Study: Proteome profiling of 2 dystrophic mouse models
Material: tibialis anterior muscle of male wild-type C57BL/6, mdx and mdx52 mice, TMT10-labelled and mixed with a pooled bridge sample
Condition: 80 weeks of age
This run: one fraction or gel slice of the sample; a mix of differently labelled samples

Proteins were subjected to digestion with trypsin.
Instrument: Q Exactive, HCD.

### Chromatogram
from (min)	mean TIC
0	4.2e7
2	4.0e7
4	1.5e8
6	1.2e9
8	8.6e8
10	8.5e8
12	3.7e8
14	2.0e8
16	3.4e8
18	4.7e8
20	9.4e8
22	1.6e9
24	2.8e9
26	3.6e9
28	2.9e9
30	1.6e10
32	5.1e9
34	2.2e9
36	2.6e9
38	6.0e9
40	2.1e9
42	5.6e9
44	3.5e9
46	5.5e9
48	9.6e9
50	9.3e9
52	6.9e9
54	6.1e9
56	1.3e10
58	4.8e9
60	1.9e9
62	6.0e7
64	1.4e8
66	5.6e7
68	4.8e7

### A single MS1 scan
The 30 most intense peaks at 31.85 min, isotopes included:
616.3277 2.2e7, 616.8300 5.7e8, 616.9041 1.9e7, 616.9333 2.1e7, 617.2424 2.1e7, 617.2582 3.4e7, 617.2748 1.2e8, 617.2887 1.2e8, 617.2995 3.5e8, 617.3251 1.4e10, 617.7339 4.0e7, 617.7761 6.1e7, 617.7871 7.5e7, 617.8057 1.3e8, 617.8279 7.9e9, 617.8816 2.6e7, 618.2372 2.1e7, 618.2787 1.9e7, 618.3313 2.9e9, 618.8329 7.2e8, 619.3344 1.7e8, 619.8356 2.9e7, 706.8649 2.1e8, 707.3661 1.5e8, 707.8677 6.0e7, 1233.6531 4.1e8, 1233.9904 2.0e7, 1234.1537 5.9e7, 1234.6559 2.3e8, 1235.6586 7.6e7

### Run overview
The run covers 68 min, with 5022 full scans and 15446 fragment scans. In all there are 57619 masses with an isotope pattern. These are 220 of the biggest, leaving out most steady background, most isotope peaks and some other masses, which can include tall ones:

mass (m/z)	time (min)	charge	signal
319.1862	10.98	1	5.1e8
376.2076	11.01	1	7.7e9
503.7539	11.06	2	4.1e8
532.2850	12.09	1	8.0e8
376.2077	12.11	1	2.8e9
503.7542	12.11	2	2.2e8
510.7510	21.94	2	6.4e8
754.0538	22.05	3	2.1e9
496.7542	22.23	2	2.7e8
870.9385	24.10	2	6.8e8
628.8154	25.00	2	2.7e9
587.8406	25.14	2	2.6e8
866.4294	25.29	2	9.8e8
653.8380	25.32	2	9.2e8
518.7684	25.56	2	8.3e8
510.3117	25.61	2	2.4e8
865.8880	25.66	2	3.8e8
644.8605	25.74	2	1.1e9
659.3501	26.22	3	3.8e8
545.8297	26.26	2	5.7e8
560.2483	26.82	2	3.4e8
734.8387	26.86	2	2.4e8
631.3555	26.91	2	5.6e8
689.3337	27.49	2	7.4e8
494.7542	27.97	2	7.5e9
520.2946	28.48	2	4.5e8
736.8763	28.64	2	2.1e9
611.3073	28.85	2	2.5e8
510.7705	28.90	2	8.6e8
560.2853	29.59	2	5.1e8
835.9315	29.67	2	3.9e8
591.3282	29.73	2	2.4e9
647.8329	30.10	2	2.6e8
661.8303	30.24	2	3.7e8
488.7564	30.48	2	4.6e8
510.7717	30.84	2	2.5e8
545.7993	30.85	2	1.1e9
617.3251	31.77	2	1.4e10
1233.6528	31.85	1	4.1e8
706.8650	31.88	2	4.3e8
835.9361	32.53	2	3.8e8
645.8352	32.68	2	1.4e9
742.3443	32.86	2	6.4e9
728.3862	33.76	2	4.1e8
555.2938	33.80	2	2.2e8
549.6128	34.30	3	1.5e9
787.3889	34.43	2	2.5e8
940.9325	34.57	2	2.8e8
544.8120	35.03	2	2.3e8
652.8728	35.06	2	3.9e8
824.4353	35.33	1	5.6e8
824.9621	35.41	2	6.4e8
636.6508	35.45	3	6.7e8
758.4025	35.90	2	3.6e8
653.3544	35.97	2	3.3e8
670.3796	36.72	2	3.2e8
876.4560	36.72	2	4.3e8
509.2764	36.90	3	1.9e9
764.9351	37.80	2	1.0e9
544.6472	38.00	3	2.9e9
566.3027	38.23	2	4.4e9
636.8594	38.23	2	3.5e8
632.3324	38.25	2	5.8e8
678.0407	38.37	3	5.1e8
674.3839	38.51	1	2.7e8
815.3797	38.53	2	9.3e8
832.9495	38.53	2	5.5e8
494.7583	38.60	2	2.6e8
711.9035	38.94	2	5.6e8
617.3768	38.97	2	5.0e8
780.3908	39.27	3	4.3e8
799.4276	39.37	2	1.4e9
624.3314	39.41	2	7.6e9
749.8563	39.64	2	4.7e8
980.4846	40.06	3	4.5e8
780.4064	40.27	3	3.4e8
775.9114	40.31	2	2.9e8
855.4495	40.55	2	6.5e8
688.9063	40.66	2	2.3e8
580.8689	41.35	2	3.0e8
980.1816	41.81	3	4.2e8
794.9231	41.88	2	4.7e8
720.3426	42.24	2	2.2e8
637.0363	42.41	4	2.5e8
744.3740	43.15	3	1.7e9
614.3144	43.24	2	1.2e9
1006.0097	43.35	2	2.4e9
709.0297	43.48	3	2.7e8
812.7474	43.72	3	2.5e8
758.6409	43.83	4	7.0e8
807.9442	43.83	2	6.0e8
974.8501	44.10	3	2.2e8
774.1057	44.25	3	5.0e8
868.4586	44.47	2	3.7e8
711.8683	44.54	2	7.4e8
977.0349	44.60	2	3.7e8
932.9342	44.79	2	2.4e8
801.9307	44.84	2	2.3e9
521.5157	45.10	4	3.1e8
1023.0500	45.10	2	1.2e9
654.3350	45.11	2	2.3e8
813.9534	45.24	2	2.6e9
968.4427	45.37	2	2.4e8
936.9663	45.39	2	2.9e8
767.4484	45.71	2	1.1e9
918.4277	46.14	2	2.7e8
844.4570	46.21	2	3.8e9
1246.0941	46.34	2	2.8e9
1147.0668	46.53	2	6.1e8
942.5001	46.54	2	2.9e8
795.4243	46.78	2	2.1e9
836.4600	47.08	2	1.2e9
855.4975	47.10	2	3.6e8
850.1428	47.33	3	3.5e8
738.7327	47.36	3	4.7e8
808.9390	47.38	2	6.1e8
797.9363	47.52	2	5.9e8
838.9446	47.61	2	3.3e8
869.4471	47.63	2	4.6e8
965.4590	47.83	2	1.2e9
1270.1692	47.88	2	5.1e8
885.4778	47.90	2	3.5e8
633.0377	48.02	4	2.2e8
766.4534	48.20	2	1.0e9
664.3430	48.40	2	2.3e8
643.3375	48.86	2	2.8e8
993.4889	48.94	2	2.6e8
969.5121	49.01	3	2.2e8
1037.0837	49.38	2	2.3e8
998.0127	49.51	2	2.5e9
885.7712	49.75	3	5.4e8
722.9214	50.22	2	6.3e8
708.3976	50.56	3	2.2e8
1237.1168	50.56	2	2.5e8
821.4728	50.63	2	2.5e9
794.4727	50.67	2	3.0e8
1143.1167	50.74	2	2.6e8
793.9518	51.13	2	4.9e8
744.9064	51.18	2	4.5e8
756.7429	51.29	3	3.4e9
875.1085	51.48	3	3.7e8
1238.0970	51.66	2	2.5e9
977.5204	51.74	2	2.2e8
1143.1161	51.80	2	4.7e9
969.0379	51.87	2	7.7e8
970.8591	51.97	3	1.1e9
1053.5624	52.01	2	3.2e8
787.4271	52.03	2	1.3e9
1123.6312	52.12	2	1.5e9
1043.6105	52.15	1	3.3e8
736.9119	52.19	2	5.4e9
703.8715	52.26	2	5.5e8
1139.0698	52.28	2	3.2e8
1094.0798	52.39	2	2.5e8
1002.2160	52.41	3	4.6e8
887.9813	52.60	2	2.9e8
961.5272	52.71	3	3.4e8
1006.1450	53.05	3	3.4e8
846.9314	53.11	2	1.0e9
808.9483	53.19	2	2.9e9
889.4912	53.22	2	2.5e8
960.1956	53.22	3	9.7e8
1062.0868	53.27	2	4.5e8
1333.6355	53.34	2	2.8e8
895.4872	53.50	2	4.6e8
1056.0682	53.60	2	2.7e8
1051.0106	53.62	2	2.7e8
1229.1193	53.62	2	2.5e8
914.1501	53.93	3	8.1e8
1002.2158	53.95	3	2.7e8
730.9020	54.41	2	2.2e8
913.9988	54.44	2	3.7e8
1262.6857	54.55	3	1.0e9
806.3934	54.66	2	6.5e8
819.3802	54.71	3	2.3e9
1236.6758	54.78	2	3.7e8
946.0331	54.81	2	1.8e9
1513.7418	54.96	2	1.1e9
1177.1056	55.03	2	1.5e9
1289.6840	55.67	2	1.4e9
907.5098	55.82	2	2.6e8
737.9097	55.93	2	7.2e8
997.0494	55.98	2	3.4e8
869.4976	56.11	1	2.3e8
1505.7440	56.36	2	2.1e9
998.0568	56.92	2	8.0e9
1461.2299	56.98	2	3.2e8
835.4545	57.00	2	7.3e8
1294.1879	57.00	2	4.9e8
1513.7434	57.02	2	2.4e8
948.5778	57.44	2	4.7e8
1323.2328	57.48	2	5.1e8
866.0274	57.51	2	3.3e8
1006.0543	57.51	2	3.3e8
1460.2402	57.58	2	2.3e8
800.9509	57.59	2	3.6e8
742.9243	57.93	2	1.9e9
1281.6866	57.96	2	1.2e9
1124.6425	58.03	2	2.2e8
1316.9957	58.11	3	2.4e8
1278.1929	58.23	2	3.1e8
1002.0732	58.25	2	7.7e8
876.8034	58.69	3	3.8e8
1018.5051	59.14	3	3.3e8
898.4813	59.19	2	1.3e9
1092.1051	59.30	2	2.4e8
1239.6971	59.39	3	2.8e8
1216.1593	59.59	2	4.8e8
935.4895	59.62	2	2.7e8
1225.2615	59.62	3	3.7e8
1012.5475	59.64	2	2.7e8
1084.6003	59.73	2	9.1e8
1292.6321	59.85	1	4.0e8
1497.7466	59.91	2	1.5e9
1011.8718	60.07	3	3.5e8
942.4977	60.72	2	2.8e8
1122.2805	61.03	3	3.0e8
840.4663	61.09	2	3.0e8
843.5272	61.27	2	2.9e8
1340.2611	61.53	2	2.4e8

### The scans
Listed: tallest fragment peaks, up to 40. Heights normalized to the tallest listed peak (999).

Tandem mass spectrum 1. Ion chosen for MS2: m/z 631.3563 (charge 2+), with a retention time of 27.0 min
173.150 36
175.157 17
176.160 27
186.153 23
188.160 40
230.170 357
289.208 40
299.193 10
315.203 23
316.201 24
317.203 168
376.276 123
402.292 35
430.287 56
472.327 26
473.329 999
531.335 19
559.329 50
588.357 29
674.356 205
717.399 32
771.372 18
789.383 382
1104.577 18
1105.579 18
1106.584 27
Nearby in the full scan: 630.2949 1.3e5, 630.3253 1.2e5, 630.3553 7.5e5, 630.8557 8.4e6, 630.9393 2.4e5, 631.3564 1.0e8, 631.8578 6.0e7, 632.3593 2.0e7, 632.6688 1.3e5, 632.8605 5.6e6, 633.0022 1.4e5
Peak annotations:
- 376.28: y_1 +K[+229.1629]
- 473.33: y_2 +P
- 588.36: y_3 +D
- 317.20: b_1 +[+229.1629]-S
- 430.29: b_2 +L
- 559.33: b_3 +E
- 674.36: b_4 +D
- 789.38: b_5 +D
- 771.37: b_5-H2O
- 289.21: a_1
- 402.29: a_2
- 531.34: a_3
- 230.17: whole tag
Peptide candidates:
- [+229.1629]-SLEDDPK[+229.1629]: 0.99

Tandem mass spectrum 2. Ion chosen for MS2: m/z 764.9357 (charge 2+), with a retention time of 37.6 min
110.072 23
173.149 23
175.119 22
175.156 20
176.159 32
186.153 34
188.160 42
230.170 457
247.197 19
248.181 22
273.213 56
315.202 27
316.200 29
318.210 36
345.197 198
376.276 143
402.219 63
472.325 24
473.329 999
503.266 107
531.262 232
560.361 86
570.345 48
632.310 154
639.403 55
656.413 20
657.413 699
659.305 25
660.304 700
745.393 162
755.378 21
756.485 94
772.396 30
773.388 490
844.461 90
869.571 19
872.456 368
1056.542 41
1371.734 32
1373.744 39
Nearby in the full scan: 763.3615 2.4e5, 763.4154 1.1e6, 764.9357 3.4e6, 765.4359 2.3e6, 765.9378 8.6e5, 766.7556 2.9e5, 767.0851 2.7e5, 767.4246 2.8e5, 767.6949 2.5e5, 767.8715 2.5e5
Peak annotations:
- 376.28: y_1 +K[+229.1629]
- 473.33: y_2 +P
- 560.36: y_3 +S
- 657.41: y_4 +P
- 756.49: y_5 +V
- 869.57: y_6 +I
- 345.20: b_1 +[+229.1629]-D
- 402.22: b_2 +G
- 531.26: b_3 +E
- 660.30: b_4 +E
- 773.39: b_5 +I
- 872.46: b_6 +V
- 1056.54: b_8 +PS
- 639.40: y_4-H2O
- 755.38: b_5-H2O
- 503.27: a_3
- 632.31: a_4
- 745.39: a_5
- 844.46: a_6
- 230.17: whole tag
Peptide candidates:
- [+229.1629]-DGEEIVPSPK[+229.1629]: 0.99

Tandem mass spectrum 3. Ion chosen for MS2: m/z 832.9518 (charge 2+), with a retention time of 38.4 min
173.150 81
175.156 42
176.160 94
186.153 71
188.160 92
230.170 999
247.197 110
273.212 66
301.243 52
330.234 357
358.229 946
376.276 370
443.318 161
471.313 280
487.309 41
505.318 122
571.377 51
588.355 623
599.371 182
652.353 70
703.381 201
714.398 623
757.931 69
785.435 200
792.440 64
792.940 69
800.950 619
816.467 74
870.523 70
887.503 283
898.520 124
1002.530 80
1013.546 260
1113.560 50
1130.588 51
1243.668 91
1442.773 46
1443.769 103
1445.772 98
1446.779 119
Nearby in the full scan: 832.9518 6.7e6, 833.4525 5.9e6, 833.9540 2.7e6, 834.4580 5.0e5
Peak annotations:
- 376.28: y_1 +K[+229.1629]
- 505.32: y_2 +E
- 652.35: y_3 +M[+15.9949]
- 358.23: b_1 +[+229.1629]-Q
- 471.31: b_2 +I
- 599.37: b_3 +Q
- 714.40: b_4 +D
- 785.44: b_5 +A
- 898.52: b_6 +I
- 1013.55: b_7 +D
- 487.31: y_2-H2O
- 588.36: y_3-CH4SO
- 703.38: y_4-CH4SO
- 816.47: y_5-CH4SO
- 887.50: y_6-CH4SO
- 1002.53: y_7-CH4SO
- 1130.59: y_8-CH4SO
- 1243.67: y_9-CH4SO
- 330.23: a_1
- 443.32: a_2
- 571.38: a_3
- 870.52: a_6
- 800.95: parent-CH4SO 2+
- 230.17: whole tag
Peptide candidates:
- [+229.1629]-QIQDAIDM[+15.9949]EK[+229.1629]: 0.99

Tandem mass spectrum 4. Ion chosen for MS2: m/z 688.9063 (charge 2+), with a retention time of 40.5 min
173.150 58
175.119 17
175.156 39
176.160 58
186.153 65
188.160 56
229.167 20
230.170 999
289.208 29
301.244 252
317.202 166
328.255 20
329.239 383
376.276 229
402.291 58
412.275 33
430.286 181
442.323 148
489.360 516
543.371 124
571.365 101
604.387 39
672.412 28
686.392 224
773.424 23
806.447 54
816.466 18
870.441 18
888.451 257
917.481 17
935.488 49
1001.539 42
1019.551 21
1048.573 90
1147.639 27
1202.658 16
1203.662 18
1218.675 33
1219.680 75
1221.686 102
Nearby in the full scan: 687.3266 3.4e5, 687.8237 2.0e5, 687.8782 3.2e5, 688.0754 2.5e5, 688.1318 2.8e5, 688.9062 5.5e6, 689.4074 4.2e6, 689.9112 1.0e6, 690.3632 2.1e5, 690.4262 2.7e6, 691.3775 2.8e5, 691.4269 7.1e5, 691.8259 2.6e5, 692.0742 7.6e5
Peak annotations:
- 376.28: y_1 +K[+229.1629]
- 489.36: y_2 +L
- 604.39: y_3 +D
- 806.45: y_5 +DS
- 935.49: y_6 +E
- 1048.57: y_7 +L
- 329.24: b_1 +[+229.1629]-V
- 442.32: b_2 +L
- 571.37: b_3 +E
- 686.39: b_4 +D
- 773.42: b_5 +S
- 888.45: b_6 +D
- 1001.54: b_7 +L
- 917.48: y_6-H2O
- 870.44: b_6-H2O
- 301.24: a_1
- 543.37: a_3
- 230.17: whole tag
Peptide candidates:
- [+229.1629]-VLEDSDLK[+229.1629]: 0.99

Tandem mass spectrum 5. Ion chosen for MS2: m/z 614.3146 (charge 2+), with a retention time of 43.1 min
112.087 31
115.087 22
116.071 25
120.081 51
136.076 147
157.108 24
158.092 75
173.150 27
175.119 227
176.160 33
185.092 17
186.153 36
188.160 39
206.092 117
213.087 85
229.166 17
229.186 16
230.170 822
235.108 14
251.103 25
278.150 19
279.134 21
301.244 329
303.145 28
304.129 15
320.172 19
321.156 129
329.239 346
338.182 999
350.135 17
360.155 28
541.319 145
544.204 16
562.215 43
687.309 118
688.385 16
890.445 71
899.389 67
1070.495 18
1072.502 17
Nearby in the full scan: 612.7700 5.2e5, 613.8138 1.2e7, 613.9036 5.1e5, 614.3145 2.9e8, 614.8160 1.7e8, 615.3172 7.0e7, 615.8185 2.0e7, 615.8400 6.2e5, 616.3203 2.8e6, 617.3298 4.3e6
Peak annotations:
- 175.12: y_1 +R
- 338.18: y_2 +Y
- 687.31: y_5 +FSD
- 899.39: y_7 +PD
- 329.24: b_1 +[+229.1629]-V
- 541.32: b_3 +PD
- 688.39: b_4 +F
- 890.45: b_6 +SD
- 157.11: y_1-H2O
- 158.09: y_1-NH3
- 320.17: y_2-H2O
- 321.16: y_2-NH3
- 301.24: a_1
- 185.09: internal PD-CO
- 213.09: internal PD
- 235.11: internal FS
- 350.14: internal DFS
- 360.16: internal PDF
- 562.22: internal PDFSD
- 112.09: R-NH3 immonium
- 120.08: F immonium
- 136.08: Y immonium
- 230.17: whole tag
Peptide candidates:
- [+229.1629]-VPDFSDYR: 0.99

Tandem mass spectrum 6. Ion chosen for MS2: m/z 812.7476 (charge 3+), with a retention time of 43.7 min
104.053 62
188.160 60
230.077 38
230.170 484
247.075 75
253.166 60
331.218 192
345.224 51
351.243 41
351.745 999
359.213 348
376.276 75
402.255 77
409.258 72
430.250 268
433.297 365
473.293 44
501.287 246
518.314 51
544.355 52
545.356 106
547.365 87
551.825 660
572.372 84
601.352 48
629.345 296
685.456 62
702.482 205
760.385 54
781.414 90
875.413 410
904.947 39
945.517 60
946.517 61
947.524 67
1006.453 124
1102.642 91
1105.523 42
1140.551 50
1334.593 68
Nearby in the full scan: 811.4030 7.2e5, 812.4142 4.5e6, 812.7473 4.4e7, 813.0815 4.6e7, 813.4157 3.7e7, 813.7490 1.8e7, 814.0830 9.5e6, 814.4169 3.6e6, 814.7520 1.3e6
Peak annotations:
- 376.28: y_1 +K[+229.1629]
- 433.30: y_2 +G
- 702.48: y_4 +LR
- 351.75: y_4 2+
- 409.26: y_5 2+ +D
- 1102.64: y_8 +GVE
- 551.83: y_8 2+
- 781.41: y_12 2+
- 359.21: b_1 +[+229.1629]-E
- 430.25: b_2 +A
- 501.29: b_3 +A
- 629.35: b_4 +Q
- 760.39: b_5 +M
- 875.41: b_6 +D
- 1006.45: b_7 +M
- 1105.52: b_8 +V
- 1334.59: b_10 +ND
- 572.37: y_3-NH3
- 685.46: y_4-NH3
- 331.22: a_1
- 402.26: a_2
- 473.29: a_3
- 601.35: a_4
- 230.08: internal ND
- 247.08: internal MD
- 104.05: M immonium
- 230.17: whole tag
Peptide candidates:
- [+229.1629]-EAAQMDMVNDGVEDLRGK[+229.1629]: 0.99

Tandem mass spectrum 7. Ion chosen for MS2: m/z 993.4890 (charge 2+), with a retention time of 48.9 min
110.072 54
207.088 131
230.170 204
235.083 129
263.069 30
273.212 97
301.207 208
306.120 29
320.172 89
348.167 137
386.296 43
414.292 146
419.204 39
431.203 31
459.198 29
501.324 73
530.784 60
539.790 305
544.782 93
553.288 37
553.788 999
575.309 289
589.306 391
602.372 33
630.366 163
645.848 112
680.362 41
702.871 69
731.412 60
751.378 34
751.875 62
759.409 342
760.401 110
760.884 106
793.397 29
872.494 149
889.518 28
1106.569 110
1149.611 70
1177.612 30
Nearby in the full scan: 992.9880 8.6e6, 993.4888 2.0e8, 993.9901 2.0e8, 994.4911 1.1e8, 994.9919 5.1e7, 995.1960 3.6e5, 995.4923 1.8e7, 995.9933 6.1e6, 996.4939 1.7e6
Peak annotations:
- 301.21: b_1 +[+229.1629]-A
- 414.29: b_2 +I
- 501.32: b_3 +S
- 630.37: b_4 +E
- 759.41: b_5 +E
- 872.49: b_6 +L
- 1106.57: b_8 +D[-18.0106]H
- 553.79: b_8 2+
- 1177.61: b_9 +A
- 589.31: b_9 2+
- 645.85: b_10 2+ +L
- 702.87: b_11 2+ +N
- 544.78: b_8-H2O 2+
- 751.38: b_12-H2O 2+
- 751.88: b_12-NH3 2+
- 273.21: a_1
- 386.30: a_2
- 602.37: a_4
- 731.41: a_5
- 1149.61: a_9
- 207.09: internal D[-18.0106]H-CO
- 235.08: internal D[-18.0106]H
- 263.07: internal DM[+15.9949]
- 306.12: internal D[-18.0106]HA
- 348.17: internal LD[-18.0106]H
- 419.20: internal LD[-18.0106]HA
- 110.07: H immonium
- 230.17: whole tag
Peptide candidates:
- [+229.1629]-AISEELD[-18.0106]HALNDM[+15.9949]TSI: 0.85

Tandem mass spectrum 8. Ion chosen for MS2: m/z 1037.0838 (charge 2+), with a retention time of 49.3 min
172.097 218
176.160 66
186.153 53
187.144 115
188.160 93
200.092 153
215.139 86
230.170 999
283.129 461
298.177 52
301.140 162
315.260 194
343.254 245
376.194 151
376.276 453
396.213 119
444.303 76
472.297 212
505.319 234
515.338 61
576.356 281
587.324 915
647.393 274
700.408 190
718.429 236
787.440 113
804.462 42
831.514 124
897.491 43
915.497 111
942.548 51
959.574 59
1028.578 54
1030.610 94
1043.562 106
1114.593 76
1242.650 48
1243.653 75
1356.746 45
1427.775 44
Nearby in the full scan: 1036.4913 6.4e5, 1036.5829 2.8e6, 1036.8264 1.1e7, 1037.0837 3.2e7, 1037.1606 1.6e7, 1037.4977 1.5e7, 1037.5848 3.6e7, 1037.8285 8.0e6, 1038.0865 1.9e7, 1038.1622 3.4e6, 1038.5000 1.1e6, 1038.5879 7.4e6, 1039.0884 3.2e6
Peak annotations:
- 376.28: y_1 +K[+229.1629]
- 505.32: y_2 +E
- 576.36: y_3 +A
- 647.39: y_4 +A
- 718.43: y_5 +A
- 831.51: y_6 +L
- 959.57: y_7 +Q
- 1030.61: y_8 +A
- 343.25: b_1 +[+229.1629]-I
- 472.30: b_2 +E
- 587.32: b_3 +D
- 700.41: b_4 +L
- 787.44: b_5 +S
- 915.50: b_6 +Q
- 1043.56: b_7 +Q
- 1114.59: b_8 +A
- 1242.65: b_9 +Q
- 942.55: y_7-NH3
- 897.49: b_6-H2O
- 315.26: a_1
- 444.30: a_2
- 1028.58: parent-NH3 2+
- 230.17: whole tag
Peptide candidates:
- [+229.1629]-IEDLSQQAQLAAAEK[+229.1629]: 0.99

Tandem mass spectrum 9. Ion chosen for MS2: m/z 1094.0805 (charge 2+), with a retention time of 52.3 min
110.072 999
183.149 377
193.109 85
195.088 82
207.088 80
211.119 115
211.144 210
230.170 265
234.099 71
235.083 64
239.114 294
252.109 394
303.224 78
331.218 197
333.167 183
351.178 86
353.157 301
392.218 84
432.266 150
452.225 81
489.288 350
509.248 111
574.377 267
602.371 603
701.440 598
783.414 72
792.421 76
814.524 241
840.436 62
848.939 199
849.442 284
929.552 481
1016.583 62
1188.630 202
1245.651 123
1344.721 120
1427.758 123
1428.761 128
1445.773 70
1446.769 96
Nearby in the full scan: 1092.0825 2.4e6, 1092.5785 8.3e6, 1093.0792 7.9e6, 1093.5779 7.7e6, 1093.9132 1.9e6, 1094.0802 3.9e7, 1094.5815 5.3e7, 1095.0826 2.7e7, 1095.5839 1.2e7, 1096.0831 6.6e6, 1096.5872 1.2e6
Peak annotations:
- 392.22: y_3 +PIY
- 331.22: b_1 +[+229.1629]-T
- 432.27: b_2 +T
- 489.29: b_3 +G
- 602.37: b_4 +I
- 701.44: b_5 +V
- 814.52: b_6 +L
- 929.55: b_7 +D
- 1016.58: b_8 +S
- 1188.63: b_10 +GD
- 1245.65: b_11 +G
- 1344.72: b_12 +V
- 1445.77: b_13 +T
- 848.94: b_15 2+ +HN
- 1427.76: b_13-H2O
- 303.22: a_1
- 574.38: a_4
- 183.15: internal PI-CO
- 211.12: internal TH-CO
- 211.14: internal PI
- 239.11: internal TH
- 252.11: internal HN
- 351.18: internal HNV
- 353.16: internal THN
- 452.23: internal VTHN
- 110.07: H immonium
- 230.17: whole tag
- 849.44: b_15 2+ iso1
- 1428.76: b_13-H2O iso1
- 1446.77: b_13 iso1
Peptide candidates:
- [+229.1629]-TTGIVLDSGDGVTHNVPIY: 0.99

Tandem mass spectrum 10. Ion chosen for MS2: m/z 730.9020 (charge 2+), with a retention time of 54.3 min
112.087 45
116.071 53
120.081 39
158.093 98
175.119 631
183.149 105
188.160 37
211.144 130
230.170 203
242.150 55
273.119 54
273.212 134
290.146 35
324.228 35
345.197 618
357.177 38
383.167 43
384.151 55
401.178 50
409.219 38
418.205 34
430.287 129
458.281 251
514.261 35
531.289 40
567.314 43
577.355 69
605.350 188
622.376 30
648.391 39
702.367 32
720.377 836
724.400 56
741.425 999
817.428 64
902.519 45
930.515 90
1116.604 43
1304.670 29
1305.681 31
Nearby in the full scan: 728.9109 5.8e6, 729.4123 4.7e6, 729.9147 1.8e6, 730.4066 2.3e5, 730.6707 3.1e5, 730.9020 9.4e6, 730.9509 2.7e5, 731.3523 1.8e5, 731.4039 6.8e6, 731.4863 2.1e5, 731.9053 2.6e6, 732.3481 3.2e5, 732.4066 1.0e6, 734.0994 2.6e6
Peak annotations:
- 175.12: y_1 +R
- 290.15: y_2 +D
- 418.21: y_3 +Q
- 531.29: y_4 +I
- 741.43: y_6 +PI
- 1116.60: y_9 +LFD
- 345.20: b_1 +[+229.1629]-D
- 458.28: b_2 +L
- 605.35: b_3 +F
- 720.38: b_4 +D
- 817.43: b_5 +P
- 930.52: b_6 +I
- 158.09: y_1-NH3
- 273.12: y_2-NH3
- 401.18: y_3-NH3
- 514.26: y_4-NH3
- 724.40: y_6-NH3
- 702.37: b_4-H2O
- 430.29: a_2
- 577.36: a_3
- 902.52: a_6
- 183.15: internal PI-CO
- 211.14: internal PI
- 242.15: internal IQ
- 324.23: internal PII
- 357.18: internal IQD
- 567.31: internal PIIQD
- 112.09: R-NH3 immonium
- 120.08: F immonium
- 230.17: whole tag
Peptide candidates:
- [+229.1629]-DLFDPIIQDR: 0.99

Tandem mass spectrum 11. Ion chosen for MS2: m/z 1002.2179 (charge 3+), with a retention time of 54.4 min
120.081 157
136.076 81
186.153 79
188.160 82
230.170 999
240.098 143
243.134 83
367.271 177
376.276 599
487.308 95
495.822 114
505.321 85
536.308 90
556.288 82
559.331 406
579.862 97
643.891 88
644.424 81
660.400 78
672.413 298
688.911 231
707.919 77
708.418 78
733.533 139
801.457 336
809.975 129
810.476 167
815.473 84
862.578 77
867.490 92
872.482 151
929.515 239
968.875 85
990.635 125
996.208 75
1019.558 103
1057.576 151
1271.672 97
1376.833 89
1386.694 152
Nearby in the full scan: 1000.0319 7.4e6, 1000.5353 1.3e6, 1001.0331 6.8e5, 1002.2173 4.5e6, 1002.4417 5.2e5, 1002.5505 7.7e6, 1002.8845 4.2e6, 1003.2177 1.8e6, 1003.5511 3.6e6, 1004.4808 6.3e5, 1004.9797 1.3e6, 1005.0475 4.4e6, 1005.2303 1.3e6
Peak annotations:
- 376.28: y_1 +K[+229.1629]
- 733.53: y_2 +K[+229.1629]
- 367.27: y_2 2+
- 862.58: y_3 +E
- 990.64: y_4 +Q
- 495.82: y_4 2+
- 660.40: y_7 2+ +SLE
- 688.91: y_8 2+ +G
- 809.98: y_10 2+ +LE
- 867.49: y_11 2+ +D
- 559.33: b_2 +[+229.1629]-TK[+100.0160]
- 672.41: b_3 +L
- 801.46: b_4 +E
- 929.52: b_5 +Q
- 1057.58: b_6 +Q
- 1271.67: b_8 +VD
- 1386.69: b_9 +D
- 487.31: y_4-NH3 2+
- 644.42: a_3
- 996.21: parent-H2O 3+
- 243.13: internal LE
- 230.17: whole tag
- 810.48: y_10 2+ iso1
Peptide candidates:
- [+229.1629]-TK[+100.0160]LEQQVDDLEGSLEQEK[+229.1629]K[+229.1629]: 0.90

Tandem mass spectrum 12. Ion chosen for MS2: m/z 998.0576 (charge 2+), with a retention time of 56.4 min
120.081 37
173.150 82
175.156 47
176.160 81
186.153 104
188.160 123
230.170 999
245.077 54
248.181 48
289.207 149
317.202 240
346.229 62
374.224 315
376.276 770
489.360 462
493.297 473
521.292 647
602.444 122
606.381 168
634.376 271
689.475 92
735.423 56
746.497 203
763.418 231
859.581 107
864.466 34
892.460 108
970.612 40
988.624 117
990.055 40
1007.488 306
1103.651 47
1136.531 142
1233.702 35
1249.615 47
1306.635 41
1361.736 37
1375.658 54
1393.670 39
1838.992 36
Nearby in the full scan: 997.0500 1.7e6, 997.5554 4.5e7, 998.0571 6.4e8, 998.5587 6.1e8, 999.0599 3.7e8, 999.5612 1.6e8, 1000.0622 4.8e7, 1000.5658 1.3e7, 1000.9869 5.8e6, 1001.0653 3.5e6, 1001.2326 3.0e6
Peak annotations:
- 376.28: y_1 +K[+229.1629]
- 489.36: y_2 +L
- 602.44: y_3 +I
- 689.48: y_4 +S
- 746.50: y_5 +G
- 859.58: y_6 +L
- 988.62: y_7 +E
- 1103.65: y_8 +D
- 1361.74: y_10 +EE
- 317.20: b_1 +[+229.1629]-S
- 374.22: b_2 +G
- 521.29: b_3 +F
- 634.38: b_4 +I
- 763.42: b_5 +E
- 892.46: b_6 +E
- 1007.49: b_7 +D
- 1136.53: b_8 +E
- 1249.62: b_9 +L
- 1306.64: b_10 +G
- 1393.67: b_11 +S
- 970.61: y_7-H2O
- 1375.66: b_11-H2O
- 289.21: a_1
- 346.23: a_2
- 493.30: a_3
- 606.38: a_4
- 735.42: a_5
- 864.47: a_6
- 245.08: internal ED
- 120.08: F immonium
- 230.17: whole tag
Peptide candidates:
- [+229.1629]-SGFIEEDELGSILK[+229.1629]: 0.99

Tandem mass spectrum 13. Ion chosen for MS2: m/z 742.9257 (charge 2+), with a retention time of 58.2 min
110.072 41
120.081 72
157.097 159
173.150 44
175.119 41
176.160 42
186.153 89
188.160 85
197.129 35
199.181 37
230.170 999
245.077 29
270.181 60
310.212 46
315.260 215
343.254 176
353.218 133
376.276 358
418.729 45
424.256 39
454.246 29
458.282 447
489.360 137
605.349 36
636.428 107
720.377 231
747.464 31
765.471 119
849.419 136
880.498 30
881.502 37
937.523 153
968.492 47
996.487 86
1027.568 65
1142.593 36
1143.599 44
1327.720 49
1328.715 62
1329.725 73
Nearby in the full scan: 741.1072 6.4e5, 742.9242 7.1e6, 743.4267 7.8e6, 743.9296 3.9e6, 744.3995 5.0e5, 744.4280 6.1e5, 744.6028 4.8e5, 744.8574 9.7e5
Peak annotations:
- 376.28: y_1 +K[+229.1629]
- 489.36: y_2 +L
- 636.43: y_3 +F
- 765.47: y_4 +E
- 880.50: y_5 +D
- 1027.57: y_6 +F
- 1142.59: y_7 +D
- 343.25: b_1 +[+229.1629]-I
- 458.28: b_2 +D
- 605.35: b_3 +F
- 720.38: b_4 +D
- 849.42: b_5 +E
- 996.49: b_6 +F
- 747.46: y_4-H2O
- 315.26: a_1
- 968.49: a_6
- 245.08: internal DE
- 120.08: F immonium
- 230.17: whole tag
- 1143.60: y_7 iso1
Peptide candidates:
- [+229.1629]-IDFDEFLK[+229.1629]: 0.99

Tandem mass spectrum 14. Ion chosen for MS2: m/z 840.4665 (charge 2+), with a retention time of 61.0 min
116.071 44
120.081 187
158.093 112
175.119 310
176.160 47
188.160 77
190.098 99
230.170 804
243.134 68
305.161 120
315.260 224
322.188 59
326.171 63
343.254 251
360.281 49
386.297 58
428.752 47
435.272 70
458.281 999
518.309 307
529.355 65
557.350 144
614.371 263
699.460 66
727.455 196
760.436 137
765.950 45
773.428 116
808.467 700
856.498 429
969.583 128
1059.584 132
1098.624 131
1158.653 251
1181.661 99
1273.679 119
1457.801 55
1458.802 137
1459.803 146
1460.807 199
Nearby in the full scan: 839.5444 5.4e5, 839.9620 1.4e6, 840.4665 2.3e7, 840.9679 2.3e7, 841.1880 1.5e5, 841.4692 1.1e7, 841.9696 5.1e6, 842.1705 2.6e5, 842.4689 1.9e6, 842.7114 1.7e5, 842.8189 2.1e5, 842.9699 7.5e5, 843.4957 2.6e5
Peak annotations:
- 175.12: y_1 +R
- 322.19: y_2 +F
- 435.27: y_3 +L
- 343.25: b_1 +[+229.1629]-L
- 458.28: b_2 +D
- 557.35: b_3 +V
- 614.37: b_4 +G
- 727.46: b_5 +L
- 856.50: b_6 +E
- 969.58: b_7 +L
- 1098.62: b_8 +E
- 158.09: y_1-NH3
- 305.16: y_2-NH3
- 518.31: y_4-CH4SO
- 760.44: y_6-CH4SO
- 1059.58: y_9-CH4SO
- 1158.65: y_10-CH4SO
- 1273.68: y_11-CH4SO
- 1181.66: b_9-CH4SO
- 315.26: a_1
- 529.36: a_3
- 699.46: a_5
- 808.47: parent-CH4SO 2+
- 243.13: internal LE
- 120.08: F immonium
- 230.17: whole tag
Peptide candidates:
- [+229.1629]-LDVGLELEM[+15.9949]LFR: 0.99

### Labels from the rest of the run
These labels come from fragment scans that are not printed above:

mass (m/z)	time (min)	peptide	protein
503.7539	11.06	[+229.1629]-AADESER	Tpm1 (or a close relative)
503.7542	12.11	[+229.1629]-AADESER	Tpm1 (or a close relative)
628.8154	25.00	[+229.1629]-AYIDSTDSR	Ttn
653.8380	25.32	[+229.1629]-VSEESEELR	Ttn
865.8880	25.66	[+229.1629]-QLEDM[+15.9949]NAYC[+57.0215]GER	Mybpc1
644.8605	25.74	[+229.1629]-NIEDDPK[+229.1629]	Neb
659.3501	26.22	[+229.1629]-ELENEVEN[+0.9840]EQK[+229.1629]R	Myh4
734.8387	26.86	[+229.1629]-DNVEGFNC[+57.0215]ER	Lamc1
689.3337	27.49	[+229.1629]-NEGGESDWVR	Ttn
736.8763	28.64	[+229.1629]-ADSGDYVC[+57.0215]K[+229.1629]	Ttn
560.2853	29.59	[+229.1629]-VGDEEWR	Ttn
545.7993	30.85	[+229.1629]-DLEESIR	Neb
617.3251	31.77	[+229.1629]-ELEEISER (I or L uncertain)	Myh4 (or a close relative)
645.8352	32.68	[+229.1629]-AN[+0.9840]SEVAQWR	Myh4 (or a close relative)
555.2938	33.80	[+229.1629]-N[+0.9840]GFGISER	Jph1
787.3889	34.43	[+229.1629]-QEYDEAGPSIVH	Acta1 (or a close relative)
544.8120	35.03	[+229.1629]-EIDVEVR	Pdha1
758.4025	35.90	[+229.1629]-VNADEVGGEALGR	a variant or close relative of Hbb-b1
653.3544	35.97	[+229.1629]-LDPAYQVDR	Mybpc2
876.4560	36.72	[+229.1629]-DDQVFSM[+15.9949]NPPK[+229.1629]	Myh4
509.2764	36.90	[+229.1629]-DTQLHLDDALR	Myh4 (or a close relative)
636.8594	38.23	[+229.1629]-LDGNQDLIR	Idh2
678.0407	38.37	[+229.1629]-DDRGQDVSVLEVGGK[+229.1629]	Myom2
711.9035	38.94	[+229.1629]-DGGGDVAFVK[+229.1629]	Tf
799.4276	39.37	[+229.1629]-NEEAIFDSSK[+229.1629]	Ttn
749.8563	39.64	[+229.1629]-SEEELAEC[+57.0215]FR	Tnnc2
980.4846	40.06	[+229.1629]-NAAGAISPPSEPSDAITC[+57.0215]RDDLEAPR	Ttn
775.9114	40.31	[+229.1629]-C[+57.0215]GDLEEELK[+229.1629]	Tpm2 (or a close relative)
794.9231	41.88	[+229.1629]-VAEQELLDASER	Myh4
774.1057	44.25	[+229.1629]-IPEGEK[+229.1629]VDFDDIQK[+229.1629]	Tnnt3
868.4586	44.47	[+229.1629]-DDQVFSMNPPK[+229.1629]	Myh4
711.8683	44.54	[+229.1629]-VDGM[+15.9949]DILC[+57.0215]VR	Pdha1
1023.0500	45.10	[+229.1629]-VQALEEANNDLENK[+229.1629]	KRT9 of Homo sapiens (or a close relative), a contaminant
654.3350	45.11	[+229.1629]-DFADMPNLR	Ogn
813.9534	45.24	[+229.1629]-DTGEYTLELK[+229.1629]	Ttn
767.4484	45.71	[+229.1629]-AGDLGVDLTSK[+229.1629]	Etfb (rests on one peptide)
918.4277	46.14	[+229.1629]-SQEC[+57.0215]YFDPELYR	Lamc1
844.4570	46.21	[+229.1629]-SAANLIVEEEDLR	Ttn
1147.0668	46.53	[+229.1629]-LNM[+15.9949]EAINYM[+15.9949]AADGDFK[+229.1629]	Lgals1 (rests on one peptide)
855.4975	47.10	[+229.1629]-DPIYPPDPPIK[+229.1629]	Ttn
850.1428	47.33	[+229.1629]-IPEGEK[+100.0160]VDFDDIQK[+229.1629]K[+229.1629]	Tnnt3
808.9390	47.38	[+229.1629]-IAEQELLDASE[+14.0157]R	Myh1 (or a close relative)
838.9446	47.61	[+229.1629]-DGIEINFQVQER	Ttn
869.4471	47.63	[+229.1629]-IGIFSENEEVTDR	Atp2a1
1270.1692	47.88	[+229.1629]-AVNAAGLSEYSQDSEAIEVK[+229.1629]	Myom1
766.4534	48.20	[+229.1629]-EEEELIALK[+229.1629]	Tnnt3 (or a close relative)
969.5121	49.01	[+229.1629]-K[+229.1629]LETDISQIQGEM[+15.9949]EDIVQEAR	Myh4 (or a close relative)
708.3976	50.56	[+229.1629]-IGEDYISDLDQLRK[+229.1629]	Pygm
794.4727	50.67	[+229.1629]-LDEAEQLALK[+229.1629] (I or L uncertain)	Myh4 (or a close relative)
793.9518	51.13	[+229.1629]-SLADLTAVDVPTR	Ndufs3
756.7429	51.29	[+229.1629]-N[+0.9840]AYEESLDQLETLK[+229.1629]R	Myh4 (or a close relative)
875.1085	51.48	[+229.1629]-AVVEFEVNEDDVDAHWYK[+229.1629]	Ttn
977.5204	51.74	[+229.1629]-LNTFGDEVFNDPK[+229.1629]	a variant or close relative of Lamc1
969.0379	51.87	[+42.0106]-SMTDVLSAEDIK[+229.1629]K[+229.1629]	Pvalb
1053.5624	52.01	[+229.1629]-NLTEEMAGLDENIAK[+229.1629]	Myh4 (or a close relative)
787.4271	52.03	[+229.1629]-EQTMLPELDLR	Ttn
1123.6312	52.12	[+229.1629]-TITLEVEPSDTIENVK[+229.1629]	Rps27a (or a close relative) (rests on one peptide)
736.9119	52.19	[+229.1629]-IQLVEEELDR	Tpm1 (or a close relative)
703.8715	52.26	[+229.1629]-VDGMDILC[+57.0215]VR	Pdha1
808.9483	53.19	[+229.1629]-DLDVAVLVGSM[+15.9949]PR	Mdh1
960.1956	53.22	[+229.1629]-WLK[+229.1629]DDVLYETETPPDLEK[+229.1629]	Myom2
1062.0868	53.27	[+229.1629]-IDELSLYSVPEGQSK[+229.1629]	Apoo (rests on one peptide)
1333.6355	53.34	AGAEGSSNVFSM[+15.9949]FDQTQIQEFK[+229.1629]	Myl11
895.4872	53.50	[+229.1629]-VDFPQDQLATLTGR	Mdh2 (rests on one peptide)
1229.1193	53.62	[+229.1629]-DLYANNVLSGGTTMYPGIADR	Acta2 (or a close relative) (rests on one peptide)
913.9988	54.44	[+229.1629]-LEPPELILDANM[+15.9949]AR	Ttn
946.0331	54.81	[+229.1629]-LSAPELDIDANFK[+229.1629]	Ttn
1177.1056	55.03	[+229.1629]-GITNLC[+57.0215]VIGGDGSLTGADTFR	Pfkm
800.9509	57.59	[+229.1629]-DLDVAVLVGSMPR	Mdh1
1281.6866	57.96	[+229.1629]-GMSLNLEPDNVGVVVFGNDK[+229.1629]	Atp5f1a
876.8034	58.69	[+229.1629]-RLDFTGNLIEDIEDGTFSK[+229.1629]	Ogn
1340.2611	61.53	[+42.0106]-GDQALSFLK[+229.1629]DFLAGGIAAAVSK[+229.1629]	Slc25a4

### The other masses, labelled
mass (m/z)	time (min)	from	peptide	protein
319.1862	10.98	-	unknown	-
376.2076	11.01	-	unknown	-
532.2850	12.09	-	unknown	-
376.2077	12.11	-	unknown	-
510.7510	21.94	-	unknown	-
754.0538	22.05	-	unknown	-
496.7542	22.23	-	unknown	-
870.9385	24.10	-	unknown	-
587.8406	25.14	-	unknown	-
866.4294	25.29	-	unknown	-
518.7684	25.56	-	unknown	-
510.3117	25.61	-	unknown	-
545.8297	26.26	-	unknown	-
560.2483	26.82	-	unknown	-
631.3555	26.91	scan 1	[+229.1629]-SLEDDPK[+229.1629]	Neb
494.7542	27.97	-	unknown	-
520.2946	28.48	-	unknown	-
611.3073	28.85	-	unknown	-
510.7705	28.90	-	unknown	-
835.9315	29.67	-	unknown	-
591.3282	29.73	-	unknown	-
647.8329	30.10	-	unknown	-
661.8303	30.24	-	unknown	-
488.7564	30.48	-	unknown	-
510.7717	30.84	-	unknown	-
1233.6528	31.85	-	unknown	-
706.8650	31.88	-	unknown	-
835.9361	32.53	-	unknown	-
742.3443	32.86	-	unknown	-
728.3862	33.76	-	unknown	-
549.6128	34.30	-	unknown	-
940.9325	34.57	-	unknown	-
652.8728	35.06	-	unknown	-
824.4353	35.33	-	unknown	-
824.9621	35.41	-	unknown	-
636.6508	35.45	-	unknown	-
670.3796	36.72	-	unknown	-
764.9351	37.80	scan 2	[+229.1629]-DGEEIVPSPK[+229.1629]	Ttn
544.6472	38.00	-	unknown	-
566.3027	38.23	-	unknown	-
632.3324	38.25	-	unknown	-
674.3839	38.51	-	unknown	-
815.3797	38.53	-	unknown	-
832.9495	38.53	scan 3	[+229.1629]-QIQDAIDM[+15.9949]EK[+229.1629]	Atp5pb
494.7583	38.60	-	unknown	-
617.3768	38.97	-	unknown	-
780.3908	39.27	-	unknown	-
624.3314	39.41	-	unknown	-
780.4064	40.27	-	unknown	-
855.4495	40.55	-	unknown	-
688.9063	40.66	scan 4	[+229.1629]-VLEDSDLK[+229.1629]	Hspa5
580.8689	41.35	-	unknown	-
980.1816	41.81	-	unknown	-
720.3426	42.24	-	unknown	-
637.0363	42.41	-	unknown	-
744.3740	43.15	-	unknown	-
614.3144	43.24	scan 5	[+229.1629]-VPDFSDYR	Uqcrfs1
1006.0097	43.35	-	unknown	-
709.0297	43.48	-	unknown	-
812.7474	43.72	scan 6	[+229.1629]-EAAQMDMVNDGVEDLRGK[+229.1629]	Gstp1
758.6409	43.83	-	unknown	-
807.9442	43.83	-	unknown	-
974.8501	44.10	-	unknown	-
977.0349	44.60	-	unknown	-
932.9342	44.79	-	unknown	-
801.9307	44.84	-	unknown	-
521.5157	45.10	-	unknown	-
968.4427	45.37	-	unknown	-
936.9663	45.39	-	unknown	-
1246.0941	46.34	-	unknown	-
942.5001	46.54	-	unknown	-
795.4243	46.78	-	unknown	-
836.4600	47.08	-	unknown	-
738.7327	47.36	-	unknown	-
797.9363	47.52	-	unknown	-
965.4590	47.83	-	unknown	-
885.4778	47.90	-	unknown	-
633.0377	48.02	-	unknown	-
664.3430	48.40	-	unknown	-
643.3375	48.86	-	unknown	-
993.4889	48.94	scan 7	[+229.1629]-AISEELD[-18.0106]HALNDM[+15.9949]TSI	Tpm1
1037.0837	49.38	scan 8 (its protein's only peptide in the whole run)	[+229.1629]-IEDLSQQAQLAAAEK[+229.1629]	Naca (rests on one peptide)
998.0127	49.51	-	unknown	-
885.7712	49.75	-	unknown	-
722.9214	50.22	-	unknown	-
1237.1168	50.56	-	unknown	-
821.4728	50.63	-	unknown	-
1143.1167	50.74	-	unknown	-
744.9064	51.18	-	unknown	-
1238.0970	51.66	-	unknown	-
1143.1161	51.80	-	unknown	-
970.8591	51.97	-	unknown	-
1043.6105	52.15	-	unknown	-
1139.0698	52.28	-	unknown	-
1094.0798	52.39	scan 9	[+229.1629]-TTGIVLDSGDGVTHNVPIY	Acta1 (or a close relative)
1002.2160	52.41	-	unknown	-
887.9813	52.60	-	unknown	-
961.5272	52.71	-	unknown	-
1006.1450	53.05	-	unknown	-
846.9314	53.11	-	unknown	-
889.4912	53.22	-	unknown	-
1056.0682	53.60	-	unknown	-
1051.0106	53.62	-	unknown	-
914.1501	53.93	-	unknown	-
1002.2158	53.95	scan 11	[+229.1629]-TK[+100.0160]LEQQVDDLEGSLEQEK[+229.1629]K[+229.1629]	Myh4 (or a close relative)
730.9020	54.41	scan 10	[+229.1629]-DLFDPIIQDR	Ckm
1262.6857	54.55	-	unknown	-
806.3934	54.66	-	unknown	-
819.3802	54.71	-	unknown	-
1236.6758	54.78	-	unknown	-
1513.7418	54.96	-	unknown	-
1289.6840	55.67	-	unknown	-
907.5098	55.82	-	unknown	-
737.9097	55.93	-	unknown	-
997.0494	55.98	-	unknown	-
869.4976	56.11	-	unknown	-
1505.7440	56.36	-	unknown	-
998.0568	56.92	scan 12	[+229.1629]-SGFIEEDELGSILK[+229.1629]	Pvalb
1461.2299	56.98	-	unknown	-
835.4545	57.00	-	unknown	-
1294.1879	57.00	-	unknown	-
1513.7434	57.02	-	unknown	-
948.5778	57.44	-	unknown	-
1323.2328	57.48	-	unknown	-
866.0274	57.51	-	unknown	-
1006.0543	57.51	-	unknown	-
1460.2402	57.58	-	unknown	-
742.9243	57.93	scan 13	[+229.1629]-IDFDEFLK[+229.1629]	Tnnc2
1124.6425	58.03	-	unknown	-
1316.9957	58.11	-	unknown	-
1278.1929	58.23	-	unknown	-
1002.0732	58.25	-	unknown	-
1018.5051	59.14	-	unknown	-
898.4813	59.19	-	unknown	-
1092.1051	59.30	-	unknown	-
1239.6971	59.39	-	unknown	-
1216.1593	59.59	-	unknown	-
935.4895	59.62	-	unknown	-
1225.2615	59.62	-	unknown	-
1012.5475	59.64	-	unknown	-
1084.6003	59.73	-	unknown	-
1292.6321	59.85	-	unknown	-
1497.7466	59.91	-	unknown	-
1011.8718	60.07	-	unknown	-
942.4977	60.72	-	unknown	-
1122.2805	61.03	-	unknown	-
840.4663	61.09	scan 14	[+229.1629]-LDVGLELEM[+15.9949]LFR	Srl
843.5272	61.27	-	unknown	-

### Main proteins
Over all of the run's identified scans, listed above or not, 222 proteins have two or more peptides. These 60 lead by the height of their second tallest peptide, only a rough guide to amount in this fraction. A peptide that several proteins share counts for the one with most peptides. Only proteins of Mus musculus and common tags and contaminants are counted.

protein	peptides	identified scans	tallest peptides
Myosin-4 (Myh4, Q5SX39)	78	194	1.4e10 3.4e9 1.9e9
Actin, alpha skeletal muscle (Acta1, P68134)	21	61	1.1e10 3.0e9 1.1e9
Titin (Ttn, A2ASS6)	156	219	3.8e9 2.7e9 2.6e9
Nebulin (Neb, A0A571BF58)	37	46	1.1e9 1.1e9 5.6e8
Parvalbumin alpha (Pvalb, P32848)	5	19	8.0e9 7.7e8 8.5e7
Myomesin 2 (Myom2, Q14BI5)	11	20	9.7e8 5.1e8 3.9e7
Troponin T, fast skeletal muscle (Tnnt3, Q9QZ47)	6	14	1.0e9 5.0e8 3.5e8
Troponin C, skeletal muscle (Tnnc2, P20801)	8	15	1.9e9 4.7e8 4.1e7
Tropomyosin alpha-1 chain (Tpm1, P58771)	19	47	5.4e9 4.1e8 2.6e8
Laminin subunit gamma-1 (Lamc1, P02468)	8	9	2.7e8 2.4e8 2.2e8
ADP/ATP translocase 1 (Slc25a4, P48962)	4	6	5.4e8 2.4e8 5.7e7
Pyruvate dehydrogenase E1 component subunit alpha, somatic form, mitochondrial (Pdha1, P35486)	2	7	7.4e8 2.3e8
Mimecan (Ogn, Q62000)	2	3	3.8e8 2.3e8
Obscurin (Obscn, A2AAJ9)	12	16	3.1e8 2.1e8 8.4e7
Creatine kinase M-type (Ckm, P07310)	11	16	2.2e8 2.1e8 8.9e7
Ryanodine receptor 1 (Ryr1, E9PZQ0)	10	13	3.6e8 2.1e8 6.8e7
Myosin light chain 1/3, skeletal muscle isoform (Myl1, P05977)	9	11	2.0e8 1.8e8 3.4e7
Tropomyosin beta chain (Tpm2, P58774)	8	13	2.9e8 1.6e8 7.1e7
Trifunctional enzyme subunit beta, mitochondrial (Hadhb, Q99JY0)	5	10	2.2e8 1.6e8 8.1e6
Myosin regulatory light chain 11 (Myl11, P97457)	13	28	2.8e8 1.4e8 1.4e8
Myosin-binding protein C, slow-type (Mybpc1, Q6P6L5)	10	16	3.8e8 1.4e8 1.1e7
Endoplasmic reticulum chaperone BiP (Hspa5, P20029)	3	4	2.3e8 1.4e8 4.8e6
Myosin-1 (Myh1, Q5SX40)	14	24	6.1e8 1.3e8 6.2e7
Voltage-dependent calcium channel subunit alpha-2/delta-1 (Cacna2d1, O08532)	2	3	1.8e8 1.2e8
Heat shock cognate 71 kDa protein (Hspa8, P63017)	8	9	1.5e9 1.1e8 6.2e7
Sarcoplasmic/endoplasmic reticulum calcium ATPase 1 (Atp2a1, Q8R429)	20	25	4.6e8 9.6e7 6.3e7
Alpha-actinin-3 (Actn3, O88990)	16	24	1.5e8 9.4e7 7.0e7
Plectin (Plec, Q9QXS1)	14	20	1.0e8 9.3e7 4.5e7
Alpha-actinin-2 (Actn2, Q9JI91)	8	12	1.2e8 9.0e7 3.1e7
Myosin-binding protein C, fast-type (Mybpc2, Q5XKE0)	15	19	3.3e8 8.7e7 7.2e7
Carbonic anhydrase 3 (Ca3, P16015)	3	3	8.3e8 7.8e7 8.2e6
Sarcalumenin (Srl, Q7TQ48)	8	12	3.0e8 7.2e7 7.2e7
ATP synthase F(1) complex catalytic subunit beta, mitochondrial (Atp5f1b, P56480)	7	7	1.4e8 6.4e7 2.8e7
Malate dehydrogenase, cytoplasmic (Mdh1, P14152)	4	9	2.9e9 6.1e7 8.1e6
ATP synthase F(1) complex subunit alpha, mitochondrial (Atp5f1a, Q03265)	11	13	1.2e9 5.9e7 3.1e7
Glutathione S-transferase P 1 (Gstp1, P19157)	2	4	2.5e8 5.0e7
Troponin I, fast skeletal muscle (Tnni2, P13412)	3	4	7.6e7 4.8e7 3.6e6
Hemoglobin subunit beta-1 (Hbb-b1, P02088)	5	8	3.6e8 4.5e7 1.1e7
Pyruvate kinase PKM (Pkm, P52480)	8	10	1.9e8 4.3e7 3.7e7
Filamin-C (Flnc, Q8VHX6)	10	10	1.1e8 4.0e7 1.6e7
Glycogen phosphorylase, muscle form (Pygm, Q9WUB3)	10	13	2.2e8 3.8e7 1.8e7
Keratin, type II cytoskeletal 1 (KRT1, P04264, Homo sapiens), a common contaminant	6	11	8.7e7 3.7e7 1.7e7
Superoxide dismutase [Cu-Zn] (Sod1, P08228)	2	2	4.3e7 3.6e7
Adenylate kinase isoenzyme 1 (Ak1, Q9R0Y5)	5	6	8.3e7 3.4e7 2.2e7
60 kDa heat shock protein, mitochondrial (Hspd1, P63038)	5	6	4.6e7 3.3e7 3.2e7
Beta-enolase (Eno3, P21550)	5	6	7.8e7 3.3e7 2.3e7
Myosin-3 (Myh3, P13541)	3	3	3.9e7 3.2e7 2.7e6
Sarcoplasmic/endoplasmic reticulum calcium ATPase 2 (Atp2a2, O55143)	3	3	3.6e7 3.2e7 1.7e7
Desmin (Des, P31001)	9	13	1.7e8 3.0e7 1.4e7
Albumin (Alb, P07724)	5	6	6.7e7 3.0e7 8.0e6
Keratin, type I cytoskeletal 9 (KRT9, P35527, Homo sapiens), a common contaminant	4	6	1.2e9 2.8e7 4.7e6
Glutamate dehydrogenase 1, mitochondrial (Glud1, P26443)	2	3	4.4e7 2.8e7
Histone-lysine N-methyltransferase Smyd1 (Smyd1, P97443)	3	4	3.4e7 2.5e7 7.3e6
Major vault protein (Mvp, Q9EQK5)	2	2	1.4e8 2.5e7
Calsequestrin-2 (Casq2, O09161)	3	3	9.3e7 2.2e7 6.7e5
Exportin-2 (Cse1l, Q9ERK4)	2	2	5.5e7 2.1e7
Prohibitin 1 (Phb1, P67778)	2	2	2.1e7 2.1e7
Phosphoglycerate kinase 1 (Pgk1, P09411)	3	3	4.8e7 2.0e7 1.5e6
Annexin A4 (Anxa4, P97429)	3	3	1.9e8 2.0e7 9.3e5
AHNAK nucleoprotein (Ahnak, E9Q616)	7	7	1.3e8 1.9e7 9.6e6